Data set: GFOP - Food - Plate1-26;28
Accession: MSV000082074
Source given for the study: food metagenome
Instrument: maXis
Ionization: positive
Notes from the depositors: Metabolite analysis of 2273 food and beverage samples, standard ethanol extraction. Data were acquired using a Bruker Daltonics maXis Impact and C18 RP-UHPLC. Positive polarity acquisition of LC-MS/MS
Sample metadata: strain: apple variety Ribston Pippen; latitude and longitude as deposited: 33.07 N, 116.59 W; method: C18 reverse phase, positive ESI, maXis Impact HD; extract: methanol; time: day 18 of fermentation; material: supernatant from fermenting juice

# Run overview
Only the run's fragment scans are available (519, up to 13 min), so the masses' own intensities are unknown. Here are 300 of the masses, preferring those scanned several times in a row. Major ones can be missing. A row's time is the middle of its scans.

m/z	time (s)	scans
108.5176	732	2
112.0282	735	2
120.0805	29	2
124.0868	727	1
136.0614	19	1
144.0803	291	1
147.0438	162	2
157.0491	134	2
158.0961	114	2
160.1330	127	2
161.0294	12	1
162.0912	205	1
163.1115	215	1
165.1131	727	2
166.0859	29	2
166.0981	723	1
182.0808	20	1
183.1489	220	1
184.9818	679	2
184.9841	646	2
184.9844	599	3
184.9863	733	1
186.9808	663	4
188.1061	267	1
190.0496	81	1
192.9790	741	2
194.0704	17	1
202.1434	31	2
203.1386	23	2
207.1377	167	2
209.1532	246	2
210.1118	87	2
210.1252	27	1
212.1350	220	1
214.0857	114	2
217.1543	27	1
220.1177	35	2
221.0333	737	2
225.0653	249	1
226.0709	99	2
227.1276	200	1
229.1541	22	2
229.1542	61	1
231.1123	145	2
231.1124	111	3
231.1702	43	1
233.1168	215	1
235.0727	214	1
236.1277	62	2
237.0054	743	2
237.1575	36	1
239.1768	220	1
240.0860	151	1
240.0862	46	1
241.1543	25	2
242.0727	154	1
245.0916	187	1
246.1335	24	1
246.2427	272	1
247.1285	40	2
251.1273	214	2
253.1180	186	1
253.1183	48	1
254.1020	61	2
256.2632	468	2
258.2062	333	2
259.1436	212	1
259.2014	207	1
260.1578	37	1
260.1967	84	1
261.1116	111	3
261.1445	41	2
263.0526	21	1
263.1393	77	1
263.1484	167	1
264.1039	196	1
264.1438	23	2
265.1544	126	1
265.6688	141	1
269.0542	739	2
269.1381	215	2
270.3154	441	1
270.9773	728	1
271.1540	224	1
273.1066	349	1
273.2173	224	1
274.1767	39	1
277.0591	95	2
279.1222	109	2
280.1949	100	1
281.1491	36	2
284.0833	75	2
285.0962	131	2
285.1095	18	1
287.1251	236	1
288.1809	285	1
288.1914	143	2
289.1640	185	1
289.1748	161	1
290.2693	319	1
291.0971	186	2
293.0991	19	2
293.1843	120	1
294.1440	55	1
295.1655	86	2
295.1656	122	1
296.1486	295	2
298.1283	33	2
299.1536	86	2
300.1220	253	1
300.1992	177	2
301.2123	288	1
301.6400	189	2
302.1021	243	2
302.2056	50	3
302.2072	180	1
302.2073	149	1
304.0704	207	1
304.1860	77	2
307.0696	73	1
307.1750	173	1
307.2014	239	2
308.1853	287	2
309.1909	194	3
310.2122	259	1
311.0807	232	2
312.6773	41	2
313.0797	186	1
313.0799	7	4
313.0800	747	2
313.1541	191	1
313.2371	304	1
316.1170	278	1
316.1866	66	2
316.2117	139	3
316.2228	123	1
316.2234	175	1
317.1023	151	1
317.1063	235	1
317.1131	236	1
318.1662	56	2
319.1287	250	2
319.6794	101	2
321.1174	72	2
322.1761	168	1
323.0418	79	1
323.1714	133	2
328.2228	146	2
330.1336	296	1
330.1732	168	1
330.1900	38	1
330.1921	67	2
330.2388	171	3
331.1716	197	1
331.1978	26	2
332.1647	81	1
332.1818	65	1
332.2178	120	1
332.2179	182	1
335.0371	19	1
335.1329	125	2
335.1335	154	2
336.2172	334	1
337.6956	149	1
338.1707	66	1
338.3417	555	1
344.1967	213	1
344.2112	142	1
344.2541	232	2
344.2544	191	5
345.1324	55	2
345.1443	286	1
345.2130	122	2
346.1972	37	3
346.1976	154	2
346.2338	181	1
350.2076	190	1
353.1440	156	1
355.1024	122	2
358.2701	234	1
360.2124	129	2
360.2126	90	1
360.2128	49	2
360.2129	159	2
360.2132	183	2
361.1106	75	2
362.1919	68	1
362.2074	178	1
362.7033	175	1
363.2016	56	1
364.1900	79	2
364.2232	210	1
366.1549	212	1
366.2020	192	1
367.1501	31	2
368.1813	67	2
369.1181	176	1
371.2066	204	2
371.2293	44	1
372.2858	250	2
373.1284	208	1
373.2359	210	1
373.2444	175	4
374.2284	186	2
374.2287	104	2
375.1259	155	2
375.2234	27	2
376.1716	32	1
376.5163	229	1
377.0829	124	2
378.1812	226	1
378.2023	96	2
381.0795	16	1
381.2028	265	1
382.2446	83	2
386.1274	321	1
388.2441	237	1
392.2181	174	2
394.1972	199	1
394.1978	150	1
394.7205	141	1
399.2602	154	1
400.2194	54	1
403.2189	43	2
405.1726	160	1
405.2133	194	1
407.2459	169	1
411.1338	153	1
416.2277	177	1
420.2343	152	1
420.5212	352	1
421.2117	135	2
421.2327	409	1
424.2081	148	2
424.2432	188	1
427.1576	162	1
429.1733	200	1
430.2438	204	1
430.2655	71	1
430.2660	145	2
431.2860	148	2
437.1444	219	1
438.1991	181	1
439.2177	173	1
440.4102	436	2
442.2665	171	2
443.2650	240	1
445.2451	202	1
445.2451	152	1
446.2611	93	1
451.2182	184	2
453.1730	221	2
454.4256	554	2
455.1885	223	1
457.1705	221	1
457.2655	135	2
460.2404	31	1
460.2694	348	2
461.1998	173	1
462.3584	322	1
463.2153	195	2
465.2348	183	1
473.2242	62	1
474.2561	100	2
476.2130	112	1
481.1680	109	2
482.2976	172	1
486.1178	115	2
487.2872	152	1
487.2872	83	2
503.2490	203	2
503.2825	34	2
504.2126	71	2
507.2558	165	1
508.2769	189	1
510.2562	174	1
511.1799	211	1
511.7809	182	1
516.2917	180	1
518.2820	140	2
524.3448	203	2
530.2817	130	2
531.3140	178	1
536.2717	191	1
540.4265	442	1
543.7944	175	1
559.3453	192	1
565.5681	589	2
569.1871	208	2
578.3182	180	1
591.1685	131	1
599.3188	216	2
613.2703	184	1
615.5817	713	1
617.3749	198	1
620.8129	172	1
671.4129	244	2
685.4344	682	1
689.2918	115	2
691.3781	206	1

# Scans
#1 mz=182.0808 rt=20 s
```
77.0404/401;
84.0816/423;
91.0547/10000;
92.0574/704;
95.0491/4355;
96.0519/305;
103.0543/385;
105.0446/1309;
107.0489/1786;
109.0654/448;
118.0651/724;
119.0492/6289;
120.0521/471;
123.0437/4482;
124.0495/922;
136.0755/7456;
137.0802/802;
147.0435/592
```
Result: Tyrosine, C9H11NO3, [M+H]+, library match (level 2). SMILES NC(Cc1ccc(O)cc1)C(=O)O Isomers are not excluded.
Fragment ions: 91.0547 C7H7+ benzyl/tropylium; 95.0491 C6H7O+; 103.0543 C8H7+; 107.0489 C7H7O+ hydroxybenzyl; 109.0654 C7H9O+; 118.0651 C8H8N+; 119.0492 C8H7O+; 123.0437 C7H7O2+; 136.0755 C8H10NO+ tyrosine immonium; 147.0435 C9H7O2+

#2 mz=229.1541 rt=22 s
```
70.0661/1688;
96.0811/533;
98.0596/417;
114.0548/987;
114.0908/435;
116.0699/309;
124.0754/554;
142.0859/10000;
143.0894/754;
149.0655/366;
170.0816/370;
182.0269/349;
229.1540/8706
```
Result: Tentatively Tmap, CC(C(=O)N1CCCC1C(=O)[O-])[N+](C)(C)C (C11H21N2O3, [M]+). Confidence 0.67.
Fragment ions: 96.0811 C6H10N+; 98.0596 C5H8NO+; 114.0548 C5H8NO2+; 114.0908 C6H12NO+; 124.0754 C7H10NO+; 142.0859 C7H12NO2+; 229.1540 C11H21N2O3+ precursor
Chance of each structure: Tmap, CC(C(=O)N1CCCC1C(=O)[O-])[N+](C)(C)C as [M]+: 67%; C[N+](C)(C)CCC(=O)N1CCCC1C(=O)O as [M]+ (in silico): 3%; not listed: 30%

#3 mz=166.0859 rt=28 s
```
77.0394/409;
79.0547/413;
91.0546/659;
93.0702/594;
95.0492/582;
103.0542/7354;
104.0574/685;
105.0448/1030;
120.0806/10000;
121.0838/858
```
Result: C9H11NO2, seen as [M+H]+. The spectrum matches Phenylalanine, NC(Cc1ccccc1)C(=O)O (MSI level 2).
Fragment ions: 79.0547 C6H7+; 91.0546 C7H7+ benzyl/tropylium; 93.0702 C7H9+; 95.0492 C6H7O+; 103.0542 C8H7+; 120.0806 C8H10N+ phenylalanine immonium

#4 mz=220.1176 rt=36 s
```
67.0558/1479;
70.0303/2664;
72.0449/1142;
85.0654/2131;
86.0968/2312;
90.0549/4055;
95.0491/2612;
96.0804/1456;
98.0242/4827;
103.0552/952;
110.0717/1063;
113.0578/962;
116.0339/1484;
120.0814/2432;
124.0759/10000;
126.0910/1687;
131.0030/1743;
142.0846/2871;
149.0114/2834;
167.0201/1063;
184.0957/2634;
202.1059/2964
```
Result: Level 3: C9H17NO5 | [M+H]+ | pantothenic acid or isomer | CC(C)(CO)C(O)C(=O)NCCC(=O)O.
Fragment ions: 72.0449 C3H6NO+; 85.0654 C5H9O+; 86.0968 C5H12N+; 90.0549 C3H8NO2+; 95.0491 C6H7O+; 96.0804 C6H10N+; 98.0242 C4H4NO2+; 116.0339 C4H6NO3+; 124.0759 C7H10NO+; 184.0957 C9H14NO3+

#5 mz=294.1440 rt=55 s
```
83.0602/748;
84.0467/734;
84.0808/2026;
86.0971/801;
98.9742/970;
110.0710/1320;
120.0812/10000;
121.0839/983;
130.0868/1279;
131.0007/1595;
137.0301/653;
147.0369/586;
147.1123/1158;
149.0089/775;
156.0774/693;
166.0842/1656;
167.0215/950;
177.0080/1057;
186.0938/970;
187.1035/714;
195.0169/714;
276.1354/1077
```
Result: Tentatively Gln-Phe, NC(=O)CCC(N)C(=O)NC(Cc1ccccc1)C(=O)O or a related isomer (C14H19N3O4, [M+H]+). Confidence 0.70. Likely class: Carboxylic acids and derivatives.
Fragment ions: 83.0602 C4H7N2+; 84.0808 C5H10N+; 86.0971 C5H12N+; 110.0710 C5H8N3+; 120.0812 C8H10N+; 130.0868 C6H12NO2+; 147.1123 C6H15N2O2+; 156.0774 C6H10N3O2+; 276.1354 C14H18N3O3+

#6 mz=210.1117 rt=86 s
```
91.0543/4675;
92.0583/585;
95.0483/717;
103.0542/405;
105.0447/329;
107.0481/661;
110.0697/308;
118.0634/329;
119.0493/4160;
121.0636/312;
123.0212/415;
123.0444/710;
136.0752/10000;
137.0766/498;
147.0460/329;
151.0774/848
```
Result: Best structure, with high confidence: Tyrosine ethyl ester, CCOC(=O)C(N)Cc1ccc(O)cc1 (C11H15NO3, [M+H]+). Confidence 0.93.
Fragment ions: 91.0543 C7H7+ benzyl/tropylium; 95.0483 C6H7O+; 103.0542 C8H7+; 107.0481 C7H7O+ hydroxybenzyl; 119.0493 C8H7O+; 123.0444 C7H7O2+; 136.0752 C8H10NO+ tyrosine immonium
Chance of each structure for C11H15NO3 [M+H]+: Tyrosine ethyl ester, CCOC(=O)C(N)Cc1ccc(O)cc1: 93%; not listed: 7%

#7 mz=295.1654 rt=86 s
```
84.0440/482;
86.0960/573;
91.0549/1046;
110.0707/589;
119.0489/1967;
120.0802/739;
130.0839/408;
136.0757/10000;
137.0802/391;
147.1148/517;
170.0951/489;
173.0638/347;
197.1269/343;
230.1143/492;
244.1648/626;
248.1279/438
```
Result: [M+H]+ of C15H22N2O4; probably H-Tyr-Ile-OH, CCC(C)C(NC(=O)C(N)Cc1ccc(O)cc1)C(=O)O or a near isomer. Confidence 0.79. Likely class: Carboxylic acids and derivatives.
Fragment ions: 84.0440 C4H6NO+; 86.0960 C5H12N+; 91.0549 C7H7+; 119.0489 C8H7O+; 120.0802 C8H10N+; 136.0757 C8H10NO+; 248.1279 C14H18NO3+
Chance of each structure for C15H22N2O4 [M+H]+: H-Tyr-Ile-OH, CCC(C)C(NC(=O)C(N)Cc1ccc(O)cc1)C(=O)O: 35%; H-Tyr-Leu-OH, CC(C)CC(NC(=O)C(N)Cc1ccc(O)cc1)C(=O)O: 19%; H-Leu-Tyr-OH, CC(C)CC(N)C(=O)NC(Cc1ccc(O)cc1)C(=O)O: 4%; not listed: 42%

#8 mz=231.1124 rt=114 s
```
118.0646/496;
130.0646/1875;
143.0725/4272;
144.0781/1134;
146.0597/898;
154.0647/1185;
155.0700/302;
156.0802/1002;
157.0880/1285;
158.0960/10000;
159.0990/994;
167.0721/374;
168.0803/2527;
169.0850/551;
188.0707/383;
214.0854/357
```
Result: [M+H]+ of Tetrahydroharman-3-carboxylic acid (C13H14N2O2); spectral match. CC1NC(C(=O)O)Cc2c1[nH]c1ccccc21.
Fragment ions: 118.0646 C8H8N+; 130.0646 C9H8N+ indolylmethyl (quinolinium); 143.0725 C10H9N+•; 146.0597 C9H8NO+; 154.0647 C11H8N+; 156.0802 C11H10N+; 157.0880 C11H11N+•; 158.0960 C11H12N+; 168.0803 C12H10N+; 188.0707 C11H10NO2+; 214.0854 C13H12NO2+

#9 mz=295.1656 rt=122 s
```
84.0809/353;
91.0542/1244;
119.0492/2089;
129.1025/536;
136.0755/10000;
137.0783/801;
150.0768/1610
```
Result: [M+H]+ of C15H22N2O4: H-Tyr-Leu-OH, CC(C)CC(NC(=O)C(N)Cc1ccc(O)cc1)C(=O)O, or an isomer much like it. Confidence 0.93. Likely class: Carboxylic acids and derivatives.
Fragment ions: 91.0542 C7H7+; 119.0492 C8H7O+; 129.1025 C6H13N2O+; 136.0755 C8H10NO+; 150.0768 C5H12NO4+
Chance of each structure for C15H22N2O4 [M+H]+: H-Tyr-Leu-OH, CC(C)CC(NC(=O)C(N)Cc1ccc(O)cc1)C(=O)O: 30%; H-Tyr-Ile-OH, CCC(C)C(NC(=O)C(N)Cc1ccc(O)cc1)C(=O)O: 9%; not listed: 61%

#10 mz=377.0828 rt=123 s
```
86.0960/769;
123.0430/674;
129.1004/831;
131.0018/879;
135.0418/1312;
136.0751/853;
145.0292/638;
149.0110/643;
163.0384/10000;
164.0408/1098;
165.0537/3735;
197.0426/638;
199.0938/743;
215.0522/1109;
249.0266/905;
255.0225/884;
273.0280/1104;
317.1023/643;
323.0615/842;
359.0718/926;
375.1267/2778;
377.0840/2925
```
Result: Tentatively Chlorogenic Acid, O=C(C=Cc1ccc(O)c(O)c1)OC1CC(O)(C(=O)O)CC(O)C1O (C16H18O9, [M+Na]+). Confidence 0.66.
Fragment ions: 123.0430 C7H7O2+; 135.0418 C6H8NaO2+; 145.0292 C9H5O2+; 163.0384 C9H7O3+; 165.0537 C9H9O3+; 197.0426 C7H10NaO5+; 215.0522 C7H12NaO6+; 359.0718 C16H16NaO8+; 377.0840 C16H18NaO9+ precursor
Chance of each structure for C16H18O9 [M+Na]+: Chlorogenic Acid, O=C(C=Cc1ccc(O)c(O)c1)OC1CC(O)(C(=O)O)CC(O)C1O: 66%; Cryptochlorogenic acid, O=C(C=Cc1ccc(O)c(O)c1)OC1C(O)CC(O)(C(=O)O)CC1O: 15%; 1-Caffeoylquinic acid, O=C(C=Cc1ccc(O)c(O)c1)OC1(C(=O)O)CC(O)C(O)C(O)C1: 3%; not listed: 16%

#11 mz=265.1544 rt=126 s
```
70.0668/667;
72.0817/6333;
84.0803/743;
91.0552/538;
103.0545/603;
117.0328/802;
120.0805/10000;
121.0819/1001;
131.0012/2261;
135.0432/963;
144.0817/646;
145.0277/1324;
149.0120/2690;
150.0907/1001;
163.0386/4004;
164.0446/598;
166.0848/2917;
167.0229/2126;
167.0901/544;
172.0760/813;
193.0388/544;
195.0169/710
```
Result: Tentatively Valylphenylalanine, CC(C)C(N)C(=O)NC(Cc1ccccc1)C(=O)O or a related isomer (C14H20N2O3, [M+H]+).

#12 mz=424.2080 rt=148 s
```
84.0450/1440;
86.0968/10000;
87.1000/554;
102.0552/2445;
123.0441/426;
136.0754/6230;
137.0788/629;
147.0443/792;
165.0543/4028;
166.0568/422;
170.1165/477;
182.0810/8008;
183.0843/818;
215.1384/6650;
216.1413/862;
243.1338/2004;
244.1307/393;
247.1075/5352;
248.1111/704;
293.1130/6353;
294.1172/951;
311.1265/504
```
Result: Tentatively Ile-Glu-Tyr, CCC(C)C(N)C(=O)NC(CCC(=O)O)C(=O)NC(Cc1ccc(O)cc1)C(=O)O or a related isomer (C20H29N3O7, [M+H]+). Confidence 0.52.
Fragment ions: 84.0450 C4H6NO+; 86.0968 C5H12N+; 102.0552 C4H8NO2+; 123.0441 C7H7O2+; 136.0754 C8H10NO+; 147.0443 C9H7O2+; 165.0543 C9H9O3+; 170.1165 C9H16NO2+; 182.0810 C9H12NO3+; 215.1384 C10H19N2O3+; 243.1338 C11H19N2O4+; 247.1075 C13H15N2O3+; 293.1130 C14H17N2O5+; 311.1265 C19H19O4+
Chance of each structure for C20H29N3O7 [M+H]+: Ile-Glu-Tyr, CCC(C)C(N)C(=O)NC(CCC(=O)O)C(=O)NC(Cc1ccc(O)cc1)C(=O)O: 19%; Leu-Glu-Tyr, CC(C)CC(N)C(=O)NC(CCC(=O)O)C(=O)NC(Cc1ccc(O)cc1)C(=O)O: 6%; not listed: 75%

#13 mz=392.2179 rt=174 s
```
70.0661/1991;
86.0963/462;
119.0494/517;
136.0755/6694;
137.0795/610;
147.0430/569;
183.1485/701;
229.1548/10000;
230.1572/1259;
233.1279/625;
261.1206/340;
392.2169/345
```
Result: Tentatively Tyr-Pro-Ile, CCC(C)C(NC(=O)C1CCCN1C(=O)C(N)Cc1ccc(O)cc1)C(=O)O or a related isomer (C20H29N3O5, [M+H]+). Confidence 0.52.
Fragment ions: 86.0963 C5H12N+; 119.0494 C8H7O+; 136.0755 C8H10NO+; 147.0430 C9H7O2+; 183.1485 C10H19N2O+; 229.1548 C11H21N2O3+; 233.1279 C13H17N2O2+; 392.2169 C20H30N3O5+ precursor
Chance of each structure for C20H29N3O5 [M+H]+: Tyr-Pro-Ile, CCC(C)C(NC(=O)C1CCCN1C(=O)C(N)Cc1ccc(O)cc1)C(=O)O: 11%; not listed: 89%

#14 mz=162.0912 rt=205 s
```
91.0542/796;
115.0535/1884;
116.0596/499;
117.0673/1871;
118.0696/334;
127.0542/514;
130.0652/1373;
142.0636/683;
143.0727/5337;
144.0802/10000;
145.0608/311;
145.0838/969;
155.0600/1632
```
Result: [M+H]+ of C10H11NO, probably Indole-3-ethanol, OCCc1c[nH]c2ccccc12. Confidence 0.77.
Fragment ions: 91.0542 C7H7+; 115.0535 C9H7+; 127.0542 C10H7+; 130.0652 C9H8N+ indolylmethyl (quinolinium); 143.0727 C10H9N+•; 144.0802 C10H10N+
Chance of each structure for C10H11NO [M+H]+: Indole-3-ethanol, OCCc1c[nH]c2ccccc12: 77%; not listed: 23%

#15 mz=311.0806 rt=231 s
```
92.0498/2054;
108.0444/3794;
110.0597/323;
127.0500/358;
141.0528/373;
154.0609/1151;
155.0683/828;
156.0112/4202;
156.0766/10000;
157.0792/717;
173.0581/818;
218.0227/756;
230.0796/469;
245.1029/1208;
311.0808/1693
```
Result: [M+H]+ of C12H14N4O4S, probably Sulfadimethoxine, COc1cc(NS(=O)(=O)c2ccc(N)cc2)nc(OC)n1. Confidence 0.79.
Fragment ions: 92.0498 C6H6N+; 108.0444 C6H6NO+; 154.0609 C6H8N3O2+; 156.0112 C6H6NO2S+; 156.0766 C6H10N3O2+; 218.0227 C6H8N3O4S+; 245.1029 C12H13N4O2+; 311.0808 C12H15N4O4S+ precursor
Chance of each structure for C12H14N4O4S [M+H]+: Sulfadimethoxine, COc1cc(NS(=O)(=O)c2ccc(N)cc2)nc(OC)n1: 79%; sulphamoprine, COc1cc(OC)nc(NS(=O)(=O)c2ccc(N)cc2)n1: 9%; Sulfadoxine, COc1ncnc(NS(=O)(=O)c2ccc(N)cc2)c1OC: 5%; not listed: 7%

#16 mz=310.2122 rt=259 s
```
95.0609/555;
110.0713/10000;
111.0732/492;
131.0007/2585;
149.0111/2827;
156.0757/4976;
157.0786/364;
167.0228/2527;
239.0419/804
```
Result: C16H27N3O3, seen as [M+H]+. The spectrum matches C10:0 N-Acyl Histidine, CCCCCCCCCC(=O)NC(Cc1c[nH]cn1)C(=O)O (MSI level 2).
Fragment ions: 110.0713 C5H8N3+ histidine immonium; 156.0757 C6H10N3O2+

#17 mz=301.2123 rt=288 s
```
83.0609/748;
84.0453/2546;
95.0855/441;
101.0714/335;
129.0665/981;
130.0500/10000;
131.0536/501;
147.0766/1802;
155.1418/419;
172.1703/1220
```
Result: Gln-C10:0, C15H28N2O4, [M+H]+, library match (level 2). SMILES C(CCCCCC)CCC(=O)NC(CCC(N)=O)C(=O)O.
Fragment ions: 83.0609 C4H7N2+; 95.0855 C7H11+; 101.0714 C4H9N2O+; 129.0665 C5H9N2O2+; 130.0500 C5H8NO3+; 147.0766 C5H11N2O3+; 172.1703 C10H22NO+

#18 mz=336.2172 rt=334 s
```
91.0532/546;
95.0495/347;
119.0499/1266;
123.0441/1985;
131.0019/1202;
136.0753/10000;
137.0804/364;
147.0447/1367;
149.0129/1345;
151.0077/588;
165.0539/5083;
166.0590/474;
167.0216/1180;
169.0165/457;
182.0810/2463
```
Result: [M+H]+ of C10:0 N-Acyl Tyrosine (C19H29NO4); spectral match. c1(O)ccc(CC(NC(=O)CCCCCCCCC)C(=O)O)cc1.
Fragment ions: 91.0532 C7H7+ benzyl/tropylium; 95.0495 C6H7O+; 119.0499 C8H7O+; 123.0441 C7H7O2+; 136.0753 C8H10NO+ tyrosine immonium; 147.0447 C9H7O2+; 165.0539 C9H9O3+; 182.0810 C9H12NO3+

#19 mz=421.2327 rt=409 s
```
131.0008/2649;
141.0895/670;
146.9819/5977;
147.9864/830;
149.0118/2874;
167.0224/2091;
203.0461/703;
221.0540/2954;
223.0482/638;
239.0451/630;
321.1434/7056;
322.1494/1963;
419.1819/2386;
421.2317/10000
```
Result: [M+Na]+ of C18H39O7P. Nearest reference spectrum Tri(butoxyethyl)phosphate, CCCCOCCOP(=O)(OCCOCCCC)OCCOCCCC; the fit is partial, so an isomer is as likely.
Fragment ions: 146.9819 C2H5NaO4P+; 221.0540 C6H15NaO5P+; 321.1434 C12H27NaO6P+; 421.2317 C18H39NaO7P+ precursor

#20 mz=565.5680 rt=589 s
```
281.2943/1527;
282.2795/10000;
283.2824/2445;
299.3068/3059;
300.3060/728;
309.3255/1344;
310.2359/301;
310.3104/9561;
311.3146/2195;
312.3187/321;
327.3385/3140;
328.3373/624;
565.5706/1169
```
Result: [M+H]+ of C36H72N2O2; probably N-[2-(hexadecanoylamino)ethyl]octadecanamide, CCCCCCCCCCCCCCCCCC(=O)NCCNC(=O)CCCCCCCCCCCCCCC or a near isomer. Confidence 0.73.
Fragment ions: 281.2943 C18H37N2+; 282.2795 C18H36NO+; 299.3068 C18H39N2O+; 309.3255 C20H41N2+; 310.3104 C20H40NO+; 565.5706 C36H73N2O2+ precursor

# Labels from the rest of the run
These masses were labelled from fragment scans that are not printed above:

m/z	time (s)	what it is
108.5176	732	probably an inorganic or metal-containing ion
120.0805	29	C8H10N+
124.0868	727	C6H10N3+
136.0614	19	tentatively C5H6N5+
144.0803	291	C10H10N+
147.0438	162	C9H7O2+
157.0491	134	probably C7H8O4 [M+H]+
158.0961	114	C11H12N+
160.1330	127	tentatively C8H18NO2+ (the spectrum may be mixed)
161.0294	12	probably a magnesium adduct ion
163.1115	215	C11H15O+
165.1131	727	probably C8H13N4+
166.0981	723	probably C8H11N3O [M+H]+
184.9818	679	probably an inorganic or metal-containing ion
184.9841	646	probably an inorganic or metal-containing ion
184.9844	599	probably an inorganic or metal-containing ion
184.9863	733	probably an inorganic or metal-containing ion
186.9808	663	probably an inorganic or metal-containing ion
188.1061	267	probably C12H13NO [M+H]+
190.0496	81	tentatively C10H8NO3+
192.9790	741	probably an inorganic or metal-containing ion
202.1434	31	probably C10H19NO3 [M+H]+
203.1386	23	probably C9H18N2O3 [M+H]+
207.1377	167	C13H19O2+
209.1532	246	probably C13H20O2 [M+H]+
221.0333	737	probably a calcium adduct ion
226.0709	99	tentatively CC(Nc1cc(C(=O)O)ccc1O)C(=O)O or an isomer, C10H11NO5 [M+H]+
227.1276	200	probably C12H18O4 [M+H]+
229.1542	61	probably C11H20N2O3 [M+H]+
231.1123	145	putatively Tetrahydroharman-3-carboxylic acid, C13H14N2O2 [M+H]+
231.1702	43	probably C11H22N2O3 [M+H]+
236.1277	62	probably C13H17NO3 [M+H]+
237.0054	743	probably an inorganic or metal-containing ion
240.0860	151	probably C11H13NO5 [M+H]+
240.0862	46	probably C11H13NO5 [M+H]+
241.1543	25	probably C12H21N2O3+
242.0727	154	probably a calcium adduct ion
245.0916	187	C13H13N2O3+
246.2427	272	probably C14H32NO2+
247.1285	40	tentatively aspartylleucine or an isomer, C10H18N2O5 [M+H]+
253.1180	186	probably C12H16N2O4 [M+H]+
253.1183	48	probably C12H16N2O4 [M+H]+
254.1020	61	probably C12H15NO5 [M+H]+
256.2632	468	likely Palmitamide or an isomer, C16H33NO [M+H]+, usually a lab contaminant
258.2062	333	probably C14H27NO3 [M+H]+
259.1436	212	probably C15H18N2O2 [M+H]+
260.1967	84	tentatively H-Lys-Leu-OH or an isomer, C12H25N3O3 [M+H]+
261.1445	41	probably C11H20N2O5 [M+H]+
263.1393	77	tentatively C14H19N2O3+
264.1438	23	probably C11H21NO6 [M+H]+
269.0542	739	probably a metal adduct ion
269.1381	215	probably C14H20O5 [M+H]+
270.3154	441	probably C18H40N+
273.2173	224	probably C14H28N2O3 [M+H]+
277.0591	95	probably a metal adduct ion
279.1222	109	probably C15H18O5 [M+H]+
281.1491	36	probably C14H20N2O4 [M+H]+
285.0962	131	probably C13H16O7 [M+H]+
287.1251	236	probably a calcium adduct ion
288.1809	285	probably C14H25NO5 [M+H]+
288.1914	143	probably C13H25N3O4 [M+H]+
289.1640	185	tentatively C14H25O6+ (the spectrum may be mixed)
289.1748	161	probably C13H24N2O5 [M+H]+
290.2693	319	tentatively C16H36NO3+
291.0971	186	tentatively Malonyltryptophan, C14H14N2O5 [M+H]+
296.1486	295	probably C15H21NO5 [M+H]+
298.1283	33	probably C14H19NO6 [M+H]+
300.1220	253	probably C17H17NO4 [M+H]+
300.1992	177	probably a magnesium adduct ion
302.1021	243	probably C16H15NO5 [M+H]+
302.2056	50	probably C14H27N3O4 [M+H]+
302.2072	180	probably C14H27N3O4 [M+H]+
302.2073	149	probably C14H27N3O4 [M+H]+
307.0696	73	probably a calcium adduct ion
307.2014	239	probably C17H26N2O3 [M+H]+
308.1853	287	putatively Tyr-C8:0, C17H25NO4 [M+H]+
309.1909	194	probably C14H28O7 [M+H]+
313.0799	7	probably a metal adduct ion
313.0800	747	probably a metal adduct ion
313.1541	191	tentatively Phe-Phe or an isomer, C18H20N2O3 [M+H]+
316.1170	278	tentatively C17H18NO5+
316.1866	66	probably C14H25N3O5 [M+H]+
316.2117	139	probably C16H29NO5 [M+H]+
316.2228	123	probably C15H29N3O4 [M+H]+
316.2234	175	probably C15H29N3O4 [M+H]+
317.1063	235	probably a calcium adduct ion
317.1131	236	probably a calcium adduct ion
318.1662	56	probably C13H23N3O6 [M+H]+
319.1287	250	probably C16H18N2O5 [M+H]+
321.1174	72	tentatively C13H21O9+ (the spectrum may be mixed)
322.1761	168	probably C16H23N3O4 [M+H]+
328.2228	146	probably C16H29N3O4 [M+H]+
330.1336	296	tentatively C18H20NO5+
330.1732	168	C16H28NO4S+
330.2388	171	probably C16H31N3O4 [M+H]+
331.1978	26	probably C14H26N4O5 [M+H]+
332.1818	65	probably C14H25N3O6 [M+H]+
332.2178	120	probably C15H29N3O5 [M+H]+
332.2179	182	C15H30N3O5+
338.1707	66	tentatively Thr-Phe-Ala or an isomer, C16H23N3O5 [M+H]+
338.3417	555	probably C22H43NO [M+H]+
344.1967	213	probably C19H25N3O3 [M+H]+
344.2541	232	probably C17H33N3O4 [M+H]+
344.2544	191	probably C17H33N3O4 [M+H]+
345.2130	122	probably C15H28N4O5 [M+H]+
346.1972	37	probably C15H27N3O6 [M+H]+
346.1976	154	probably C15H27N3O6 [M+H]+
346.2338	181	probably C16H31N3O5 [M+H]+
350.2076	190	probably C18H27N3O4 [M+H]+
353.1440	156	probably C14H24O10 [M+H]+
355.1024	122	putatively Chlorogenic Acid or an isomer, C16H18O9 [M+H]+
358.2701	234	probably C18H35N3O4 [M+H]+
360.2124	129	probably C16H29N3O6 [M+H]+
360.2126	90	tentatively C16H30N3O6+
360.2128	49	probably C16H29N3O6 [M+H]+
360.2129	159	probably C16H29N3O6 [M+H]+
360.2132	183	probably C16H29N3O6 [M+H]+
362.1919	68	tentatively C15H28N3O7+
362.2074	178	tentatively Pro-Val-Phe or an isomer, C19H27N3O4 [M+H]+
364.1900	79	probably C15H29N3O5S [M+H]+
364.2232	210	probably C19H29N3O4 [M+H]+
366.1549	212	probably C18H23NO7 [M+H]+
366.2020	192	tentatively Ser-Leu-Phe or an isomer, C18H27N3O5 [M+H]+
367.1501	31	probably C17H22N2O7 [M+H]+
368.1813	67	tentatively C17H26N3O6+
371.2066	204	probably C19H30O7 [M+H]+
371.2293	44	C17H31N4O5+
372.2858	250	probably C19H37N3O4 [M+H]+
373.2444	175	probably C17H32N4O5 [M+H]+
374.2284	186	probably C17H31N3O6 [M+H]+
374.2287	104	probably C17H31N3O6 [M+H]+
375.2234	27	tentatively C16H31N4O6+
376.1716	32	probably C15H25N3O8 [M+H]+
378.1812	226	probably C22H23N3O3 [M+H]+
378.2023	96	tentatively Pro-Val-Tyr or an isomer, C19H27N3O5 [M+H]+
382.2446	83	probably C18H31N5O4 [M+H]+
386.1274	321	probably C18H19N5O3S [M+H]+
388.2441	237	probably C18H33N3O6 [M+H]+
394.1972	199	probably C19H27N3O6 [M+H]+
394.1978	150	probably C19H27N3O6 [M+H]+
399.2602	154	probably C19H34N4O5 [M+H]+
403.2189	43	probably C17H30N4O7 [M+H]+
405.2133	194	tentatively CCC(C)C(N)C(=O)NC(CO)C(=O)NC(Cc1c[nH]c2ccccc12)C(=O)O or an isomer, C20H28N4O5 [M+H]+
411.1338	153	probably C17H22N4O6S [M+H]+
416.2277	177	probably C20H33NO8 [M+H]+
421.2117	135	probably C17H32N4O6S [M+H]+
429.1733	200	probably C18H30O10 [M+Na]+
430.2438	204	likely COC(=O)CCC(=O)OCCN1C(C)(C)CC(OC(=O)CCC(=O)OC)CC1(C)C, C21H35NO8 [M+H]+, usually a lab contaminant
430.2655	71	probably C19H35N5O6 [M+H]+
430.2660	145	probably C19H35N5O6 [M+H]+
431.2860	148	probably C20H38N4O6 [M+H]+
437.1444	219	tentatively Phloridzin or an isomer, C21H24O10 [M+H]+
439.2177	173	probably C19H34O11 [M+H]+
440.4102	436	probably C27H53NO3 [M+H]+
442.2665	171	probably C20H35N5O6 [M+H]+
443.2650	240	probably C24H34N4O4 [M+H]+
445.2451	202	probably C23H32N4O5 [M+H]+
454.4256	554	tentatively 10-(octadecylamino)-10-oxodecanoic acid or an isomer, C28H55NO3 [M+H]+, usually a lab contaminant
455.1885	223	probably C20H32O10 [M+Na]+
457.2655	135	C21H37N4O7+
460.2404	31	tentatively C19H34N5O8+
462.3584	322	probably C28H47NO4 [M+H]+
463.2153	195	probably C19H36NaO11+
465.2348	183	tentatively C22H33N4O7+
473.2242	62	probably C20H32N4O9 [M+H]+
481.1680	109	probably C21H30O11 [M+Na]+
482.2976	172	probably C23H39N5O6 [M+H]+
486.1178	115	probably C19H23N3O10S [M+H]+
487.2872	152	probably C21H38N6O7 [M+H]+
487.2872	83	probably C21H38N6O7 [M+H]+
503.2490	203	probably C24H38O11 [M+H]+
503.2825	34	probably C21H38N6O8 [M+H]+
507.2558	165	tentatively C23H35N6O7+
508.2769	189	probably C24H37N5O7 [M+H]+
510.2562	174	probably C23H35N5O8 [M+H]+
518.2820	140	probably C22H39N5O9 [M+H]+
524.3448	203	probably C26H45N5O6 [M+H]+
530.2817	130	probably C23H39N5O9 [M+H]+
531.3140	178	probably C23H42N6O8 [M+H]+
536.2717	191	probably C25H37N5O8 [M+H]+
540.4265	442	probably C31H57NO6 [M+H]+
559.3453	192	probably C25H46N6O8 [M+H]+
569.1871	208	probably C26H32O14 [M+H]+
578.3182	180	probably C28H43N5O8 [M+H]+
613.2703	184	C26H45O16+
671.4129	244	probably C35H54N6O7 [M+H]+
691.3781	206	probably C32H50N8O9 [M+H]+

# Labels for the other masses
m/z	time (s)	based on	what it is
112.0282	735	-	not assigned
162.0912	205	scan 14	likely Indole-3-ethanol, C10H11NO [M+H]+
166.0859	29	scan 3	putatively Phenylalanine, C9H11NO2 [M+H]+
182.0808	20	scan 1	putatively Tyrosine, C9H11NO3 [M+H]+
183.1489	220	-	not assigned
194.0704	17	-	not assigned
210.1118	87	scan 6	Tyrosine ethyl ester, C11H15NO3 [M+H]+
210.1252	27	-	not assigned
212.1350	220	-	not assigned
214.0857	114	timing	probably [M+H-NH3]+ of the molecule that gives 231.1124 (putatively Tetrahydroharman-3-carboxylic acid)
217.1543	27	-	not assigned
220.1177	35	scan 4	tentatively pantothenic acid or an isomer, C9H17NO5 [M+H]+
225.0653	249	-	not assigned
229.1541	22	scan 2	tentatively Tmap, C11H21N2O3 [M]+
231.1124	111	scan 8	putatively Tetrahydroharman-3-carboxylic acid, C13H14N2O2 [M+H]+
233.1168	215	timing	probably [M+H-2H2O]+ of the molecule that gives 269.1381 (C14H20O5)
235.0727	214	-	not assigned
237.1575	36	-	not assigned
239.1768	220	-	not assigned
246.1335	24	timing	probably [M+H-H2O]+ of the molecule that gives 264.1438 (C11H21NO6)
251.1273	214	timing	probably [M+H-H2O]+ of the molecule that gives 269.1381 (C14H20O5)
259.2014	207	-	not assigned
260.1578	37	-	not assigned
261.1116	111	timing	probably [M+H-H2O]+ of the molecule that gives 279.1222 (C15H18O5)
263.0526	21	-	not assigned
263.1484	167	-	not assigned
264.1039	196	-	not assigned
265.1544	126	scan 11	tentatively Valylphenylalanine or an isomer, C14H20N2O3 [M+H]+
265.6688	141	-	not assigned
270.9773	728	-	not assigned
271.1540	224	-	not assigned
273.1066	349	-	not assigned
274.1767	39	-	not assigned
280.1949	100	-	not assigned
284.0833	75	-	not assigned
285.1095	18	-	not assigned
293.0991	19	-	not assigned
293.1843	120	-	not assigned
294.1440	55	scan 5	tentatively Gln-Phe or an isomer, C14H19N3O4 [M+H]+
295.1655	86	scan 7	likely H-Tyr-Ile-OH or an isomer, C15H22N2O4 [M+H]+
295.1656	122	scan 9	H-Tyr-Leu-OH or an isomer, C15H22N2O4 [M+H]+
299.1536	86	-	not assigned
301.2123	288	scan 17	putatively Gln-C10:0, C15H28N2O4 [M+H]+
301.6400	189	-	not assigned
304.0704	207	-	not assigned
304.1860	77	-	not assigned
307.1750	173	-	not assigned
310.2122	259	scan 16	putatively C10:0 N-Acyl Histidine, C16H27N3O3 [M+H]+
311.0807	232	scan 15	likely Sulfadimethoxine, C12H14N4O4S [M+H]+, often an added standard
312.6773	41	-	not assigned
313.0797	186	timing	probably [M+Na]+ of the molecule that gives 291.0971 (tentatively Malonyltryptophan)
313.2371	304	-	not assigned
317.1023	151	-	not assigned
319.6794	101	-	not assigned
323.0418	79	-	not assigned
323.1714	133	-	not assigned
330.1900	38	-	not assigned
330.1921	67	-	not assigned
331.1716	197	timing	probably [M+Na]+ of the molecule that gives 309.1909 (C14H28O7)
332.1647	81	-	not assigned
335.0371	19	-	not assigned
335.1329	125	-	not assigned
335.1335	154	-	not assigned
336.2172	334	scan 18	putatively C10:0 N-Acyl Tyrosine, C19H29NO4 [M+H]+
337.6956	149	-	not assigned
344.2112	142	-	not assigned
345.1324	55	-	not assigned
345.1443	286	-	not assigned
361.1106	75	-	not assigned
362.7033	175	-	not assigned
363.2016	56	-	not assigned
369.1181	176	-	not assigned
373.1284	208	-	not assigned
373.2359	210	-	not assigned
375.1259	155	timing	probably [M+Na]+ of the molecule that gives 353.1440 (C14H24O10)
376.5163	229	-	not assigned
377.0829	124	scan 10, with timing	probably [M+Na]+ of the molecule that gives 355.1024 (putatively Chlorogenic Acid or an isomer)
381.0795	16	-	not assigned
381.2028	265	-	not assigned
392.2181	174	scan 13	tentatively Tyr-Pro-Ile or an isomer, C20H29N3O5 [M+H]+
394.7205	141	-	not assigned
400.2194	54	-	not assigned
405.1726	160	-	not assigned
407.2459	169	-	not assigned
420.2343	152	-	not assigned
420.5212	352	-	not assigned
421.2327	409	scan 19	tentatively Tri(butoxyethyl)phosphate or an isomer, C18H39O7P [M+Na]+, usually a lab contaminant
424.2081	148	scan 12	tentatively Ile-Glu-Tyr or an isomer, C20H29N3O7 [M+H]+
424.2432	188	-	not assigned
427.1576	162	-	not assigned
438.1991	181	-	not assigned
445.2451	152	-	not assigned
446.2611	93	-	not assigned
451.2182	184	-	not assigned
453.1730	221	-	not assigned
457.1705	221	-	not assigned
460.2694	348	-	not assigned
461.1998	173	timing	probably [M+Na]+ of the molecule that gives 439.2177 (C19H34O11)
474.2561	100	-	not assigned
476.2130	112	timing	probably [M+NH4]+ of the molecule that gives 481.1680 (C21H30O11)
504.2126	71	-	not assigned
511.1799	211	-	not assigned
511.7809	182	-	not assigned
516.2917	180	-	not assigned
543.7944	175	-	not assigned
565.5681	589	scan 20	likely N-[2-(hexadecanoylamino)ethyl]octadecanamide or an isomer, C36H72N2O2 [M+H]+, usually a lab contaminant
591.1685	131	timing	probably [2M+Na]+ of the molecule that gives 285.0962 (C13H16O7)
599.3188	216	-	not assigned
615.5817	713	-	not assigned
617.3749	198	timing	probably [2M+H]+ of the molecule that gives 309.1909 (C14H28O7)
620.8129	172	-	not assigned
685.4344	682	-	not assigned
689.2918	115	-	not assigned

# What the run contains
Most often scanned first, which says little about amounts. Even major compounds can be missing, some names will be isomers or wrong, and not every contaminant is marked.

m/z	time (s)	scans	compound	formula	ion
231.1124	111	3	putatively Tetrahydroharman-3-carboxylic acid	C13H14N2O2	[M+H]+
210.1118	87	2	Tyrosine ethyl ester	C11H15NO3	[M+H]+
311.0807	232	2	likely Sulfadimethoxine, often an added standard	C12H14N4O4S	[M+H]+
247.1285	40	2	tentatively aspartylleucine or an isomer	C10H18N2O5	[M+H]+
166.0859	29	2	putatively Phenylalanine	C9H11NO2	[M+H]+
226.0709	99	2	tentatively CC(Nc1cc(C(=O)O)ccc1O)C(=O)O or an isomer	C10H11NO5	[M+H]+
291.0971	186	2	tentatively Malonyltryptophan	C14H14N2O5	[M+H]+
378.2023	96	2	tentatively Pro-Val-Tyr or an isomer	C19H27N3O5	[M+H]+
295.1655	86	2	likely H-Tyr-Ile-OH or an isomer	C15H22N2O4	[M+H]+
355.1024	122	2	putatively Chlorogenic Acid or an isomer	C16H18O9	[M+H]+
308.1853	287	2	putatively Tyr-C8:0	C17H25NO4	[M+H]+
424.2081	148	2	tentatively Ile-Glu-Tyr or an isomer	C20H29N3O7	[M+H]+
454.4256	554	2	tentatively 10-(octadecylamino)-10-oxodecanoic acid or an isomer, usually a lab contaminant	C28H55NO3	[M+H]+
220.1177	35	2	tentatively pantothenic acid or an isomer	C9H17NO5	[M+H]+
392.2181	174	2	tentatively Tyr-Pro-Ile or an isomer	C20H29N3O5	[M+H]+
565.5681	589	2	likely N-[2-(hexadecanoylamino)ethyl]octadecanamide or an isomer, usually a lab contaminant	C36H72N2O2	[M+H]+
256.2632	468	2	likely Palmitamide or an isomer, usually a lab contaminant	C16H33NO	[M+H]+
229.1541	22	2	tentatively Tmap	C11H21N2O3	[M]+
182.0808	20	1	putatively Tyrosine	C9H11NO3	[M+H]+
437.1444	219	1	tentatively Phloridzin or an isomer	C21H24O10	[M+H]+
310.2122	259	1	putatively C10:0 N-Acyl Histidine	C16H27N3O3	[M+H]+
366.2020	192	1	tentatively Ser-Leu-Phe or an isomer	C18H27N3O5	[M+H]+
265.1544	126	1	tentatively Valylphenylalanine or an isomer	C14H20N2O3	[M+H]+
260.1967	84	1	tentatively H-Lys-Leu-OH or an isomer	C12H25N3O3	[M+H]+
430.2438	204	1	likely COC(=O)CCC(=O)OCCN1C(C)(C)CC(OC(=O)CCC(=O)OC)CC1(C)C, usually a lab contaminant	C21H35NO8	[M+H]+
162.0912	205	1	likely Indole-3-ethanol	C10H11NO	[M+H]+
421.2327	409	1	tentatively Tri(butoxyethyl)phosphate or an isomer, usually a lab contaminant	C18H39O7P	[M+Na]+
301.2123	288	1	putatively Gln-C10:0	C15H28N2O4	[M+H]+
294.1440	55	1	tentatively Gln-Phe or an isomer	C14H19N3O4	[M+H]+
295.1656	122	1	H-Tyr-Leu-OH or an isomer	C15H22N2O4	[M+H]+
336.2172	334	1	putatively C10:0 N-Acyl Tyrosine	C19H29NO4	[M+H]+
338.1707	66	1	tentatively Thr-Phe-Ala or an isomer	C16H23N3O5	[M+H]+
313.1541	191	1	tentatively Phe-Phe or an isomer	C18H20N2O3	[M+H]+
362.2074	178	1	tentatively Pro-Val-Phe or an isomer	C19H27N3O4	[M+H]+
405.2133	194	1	tentatively CCC(C)C(N)C(=O)NC(CO)C(=O)NC(Cc1c[nH]c2ccccc12)C(=O)O or an isomer	C20H28N4O5	[M+H]+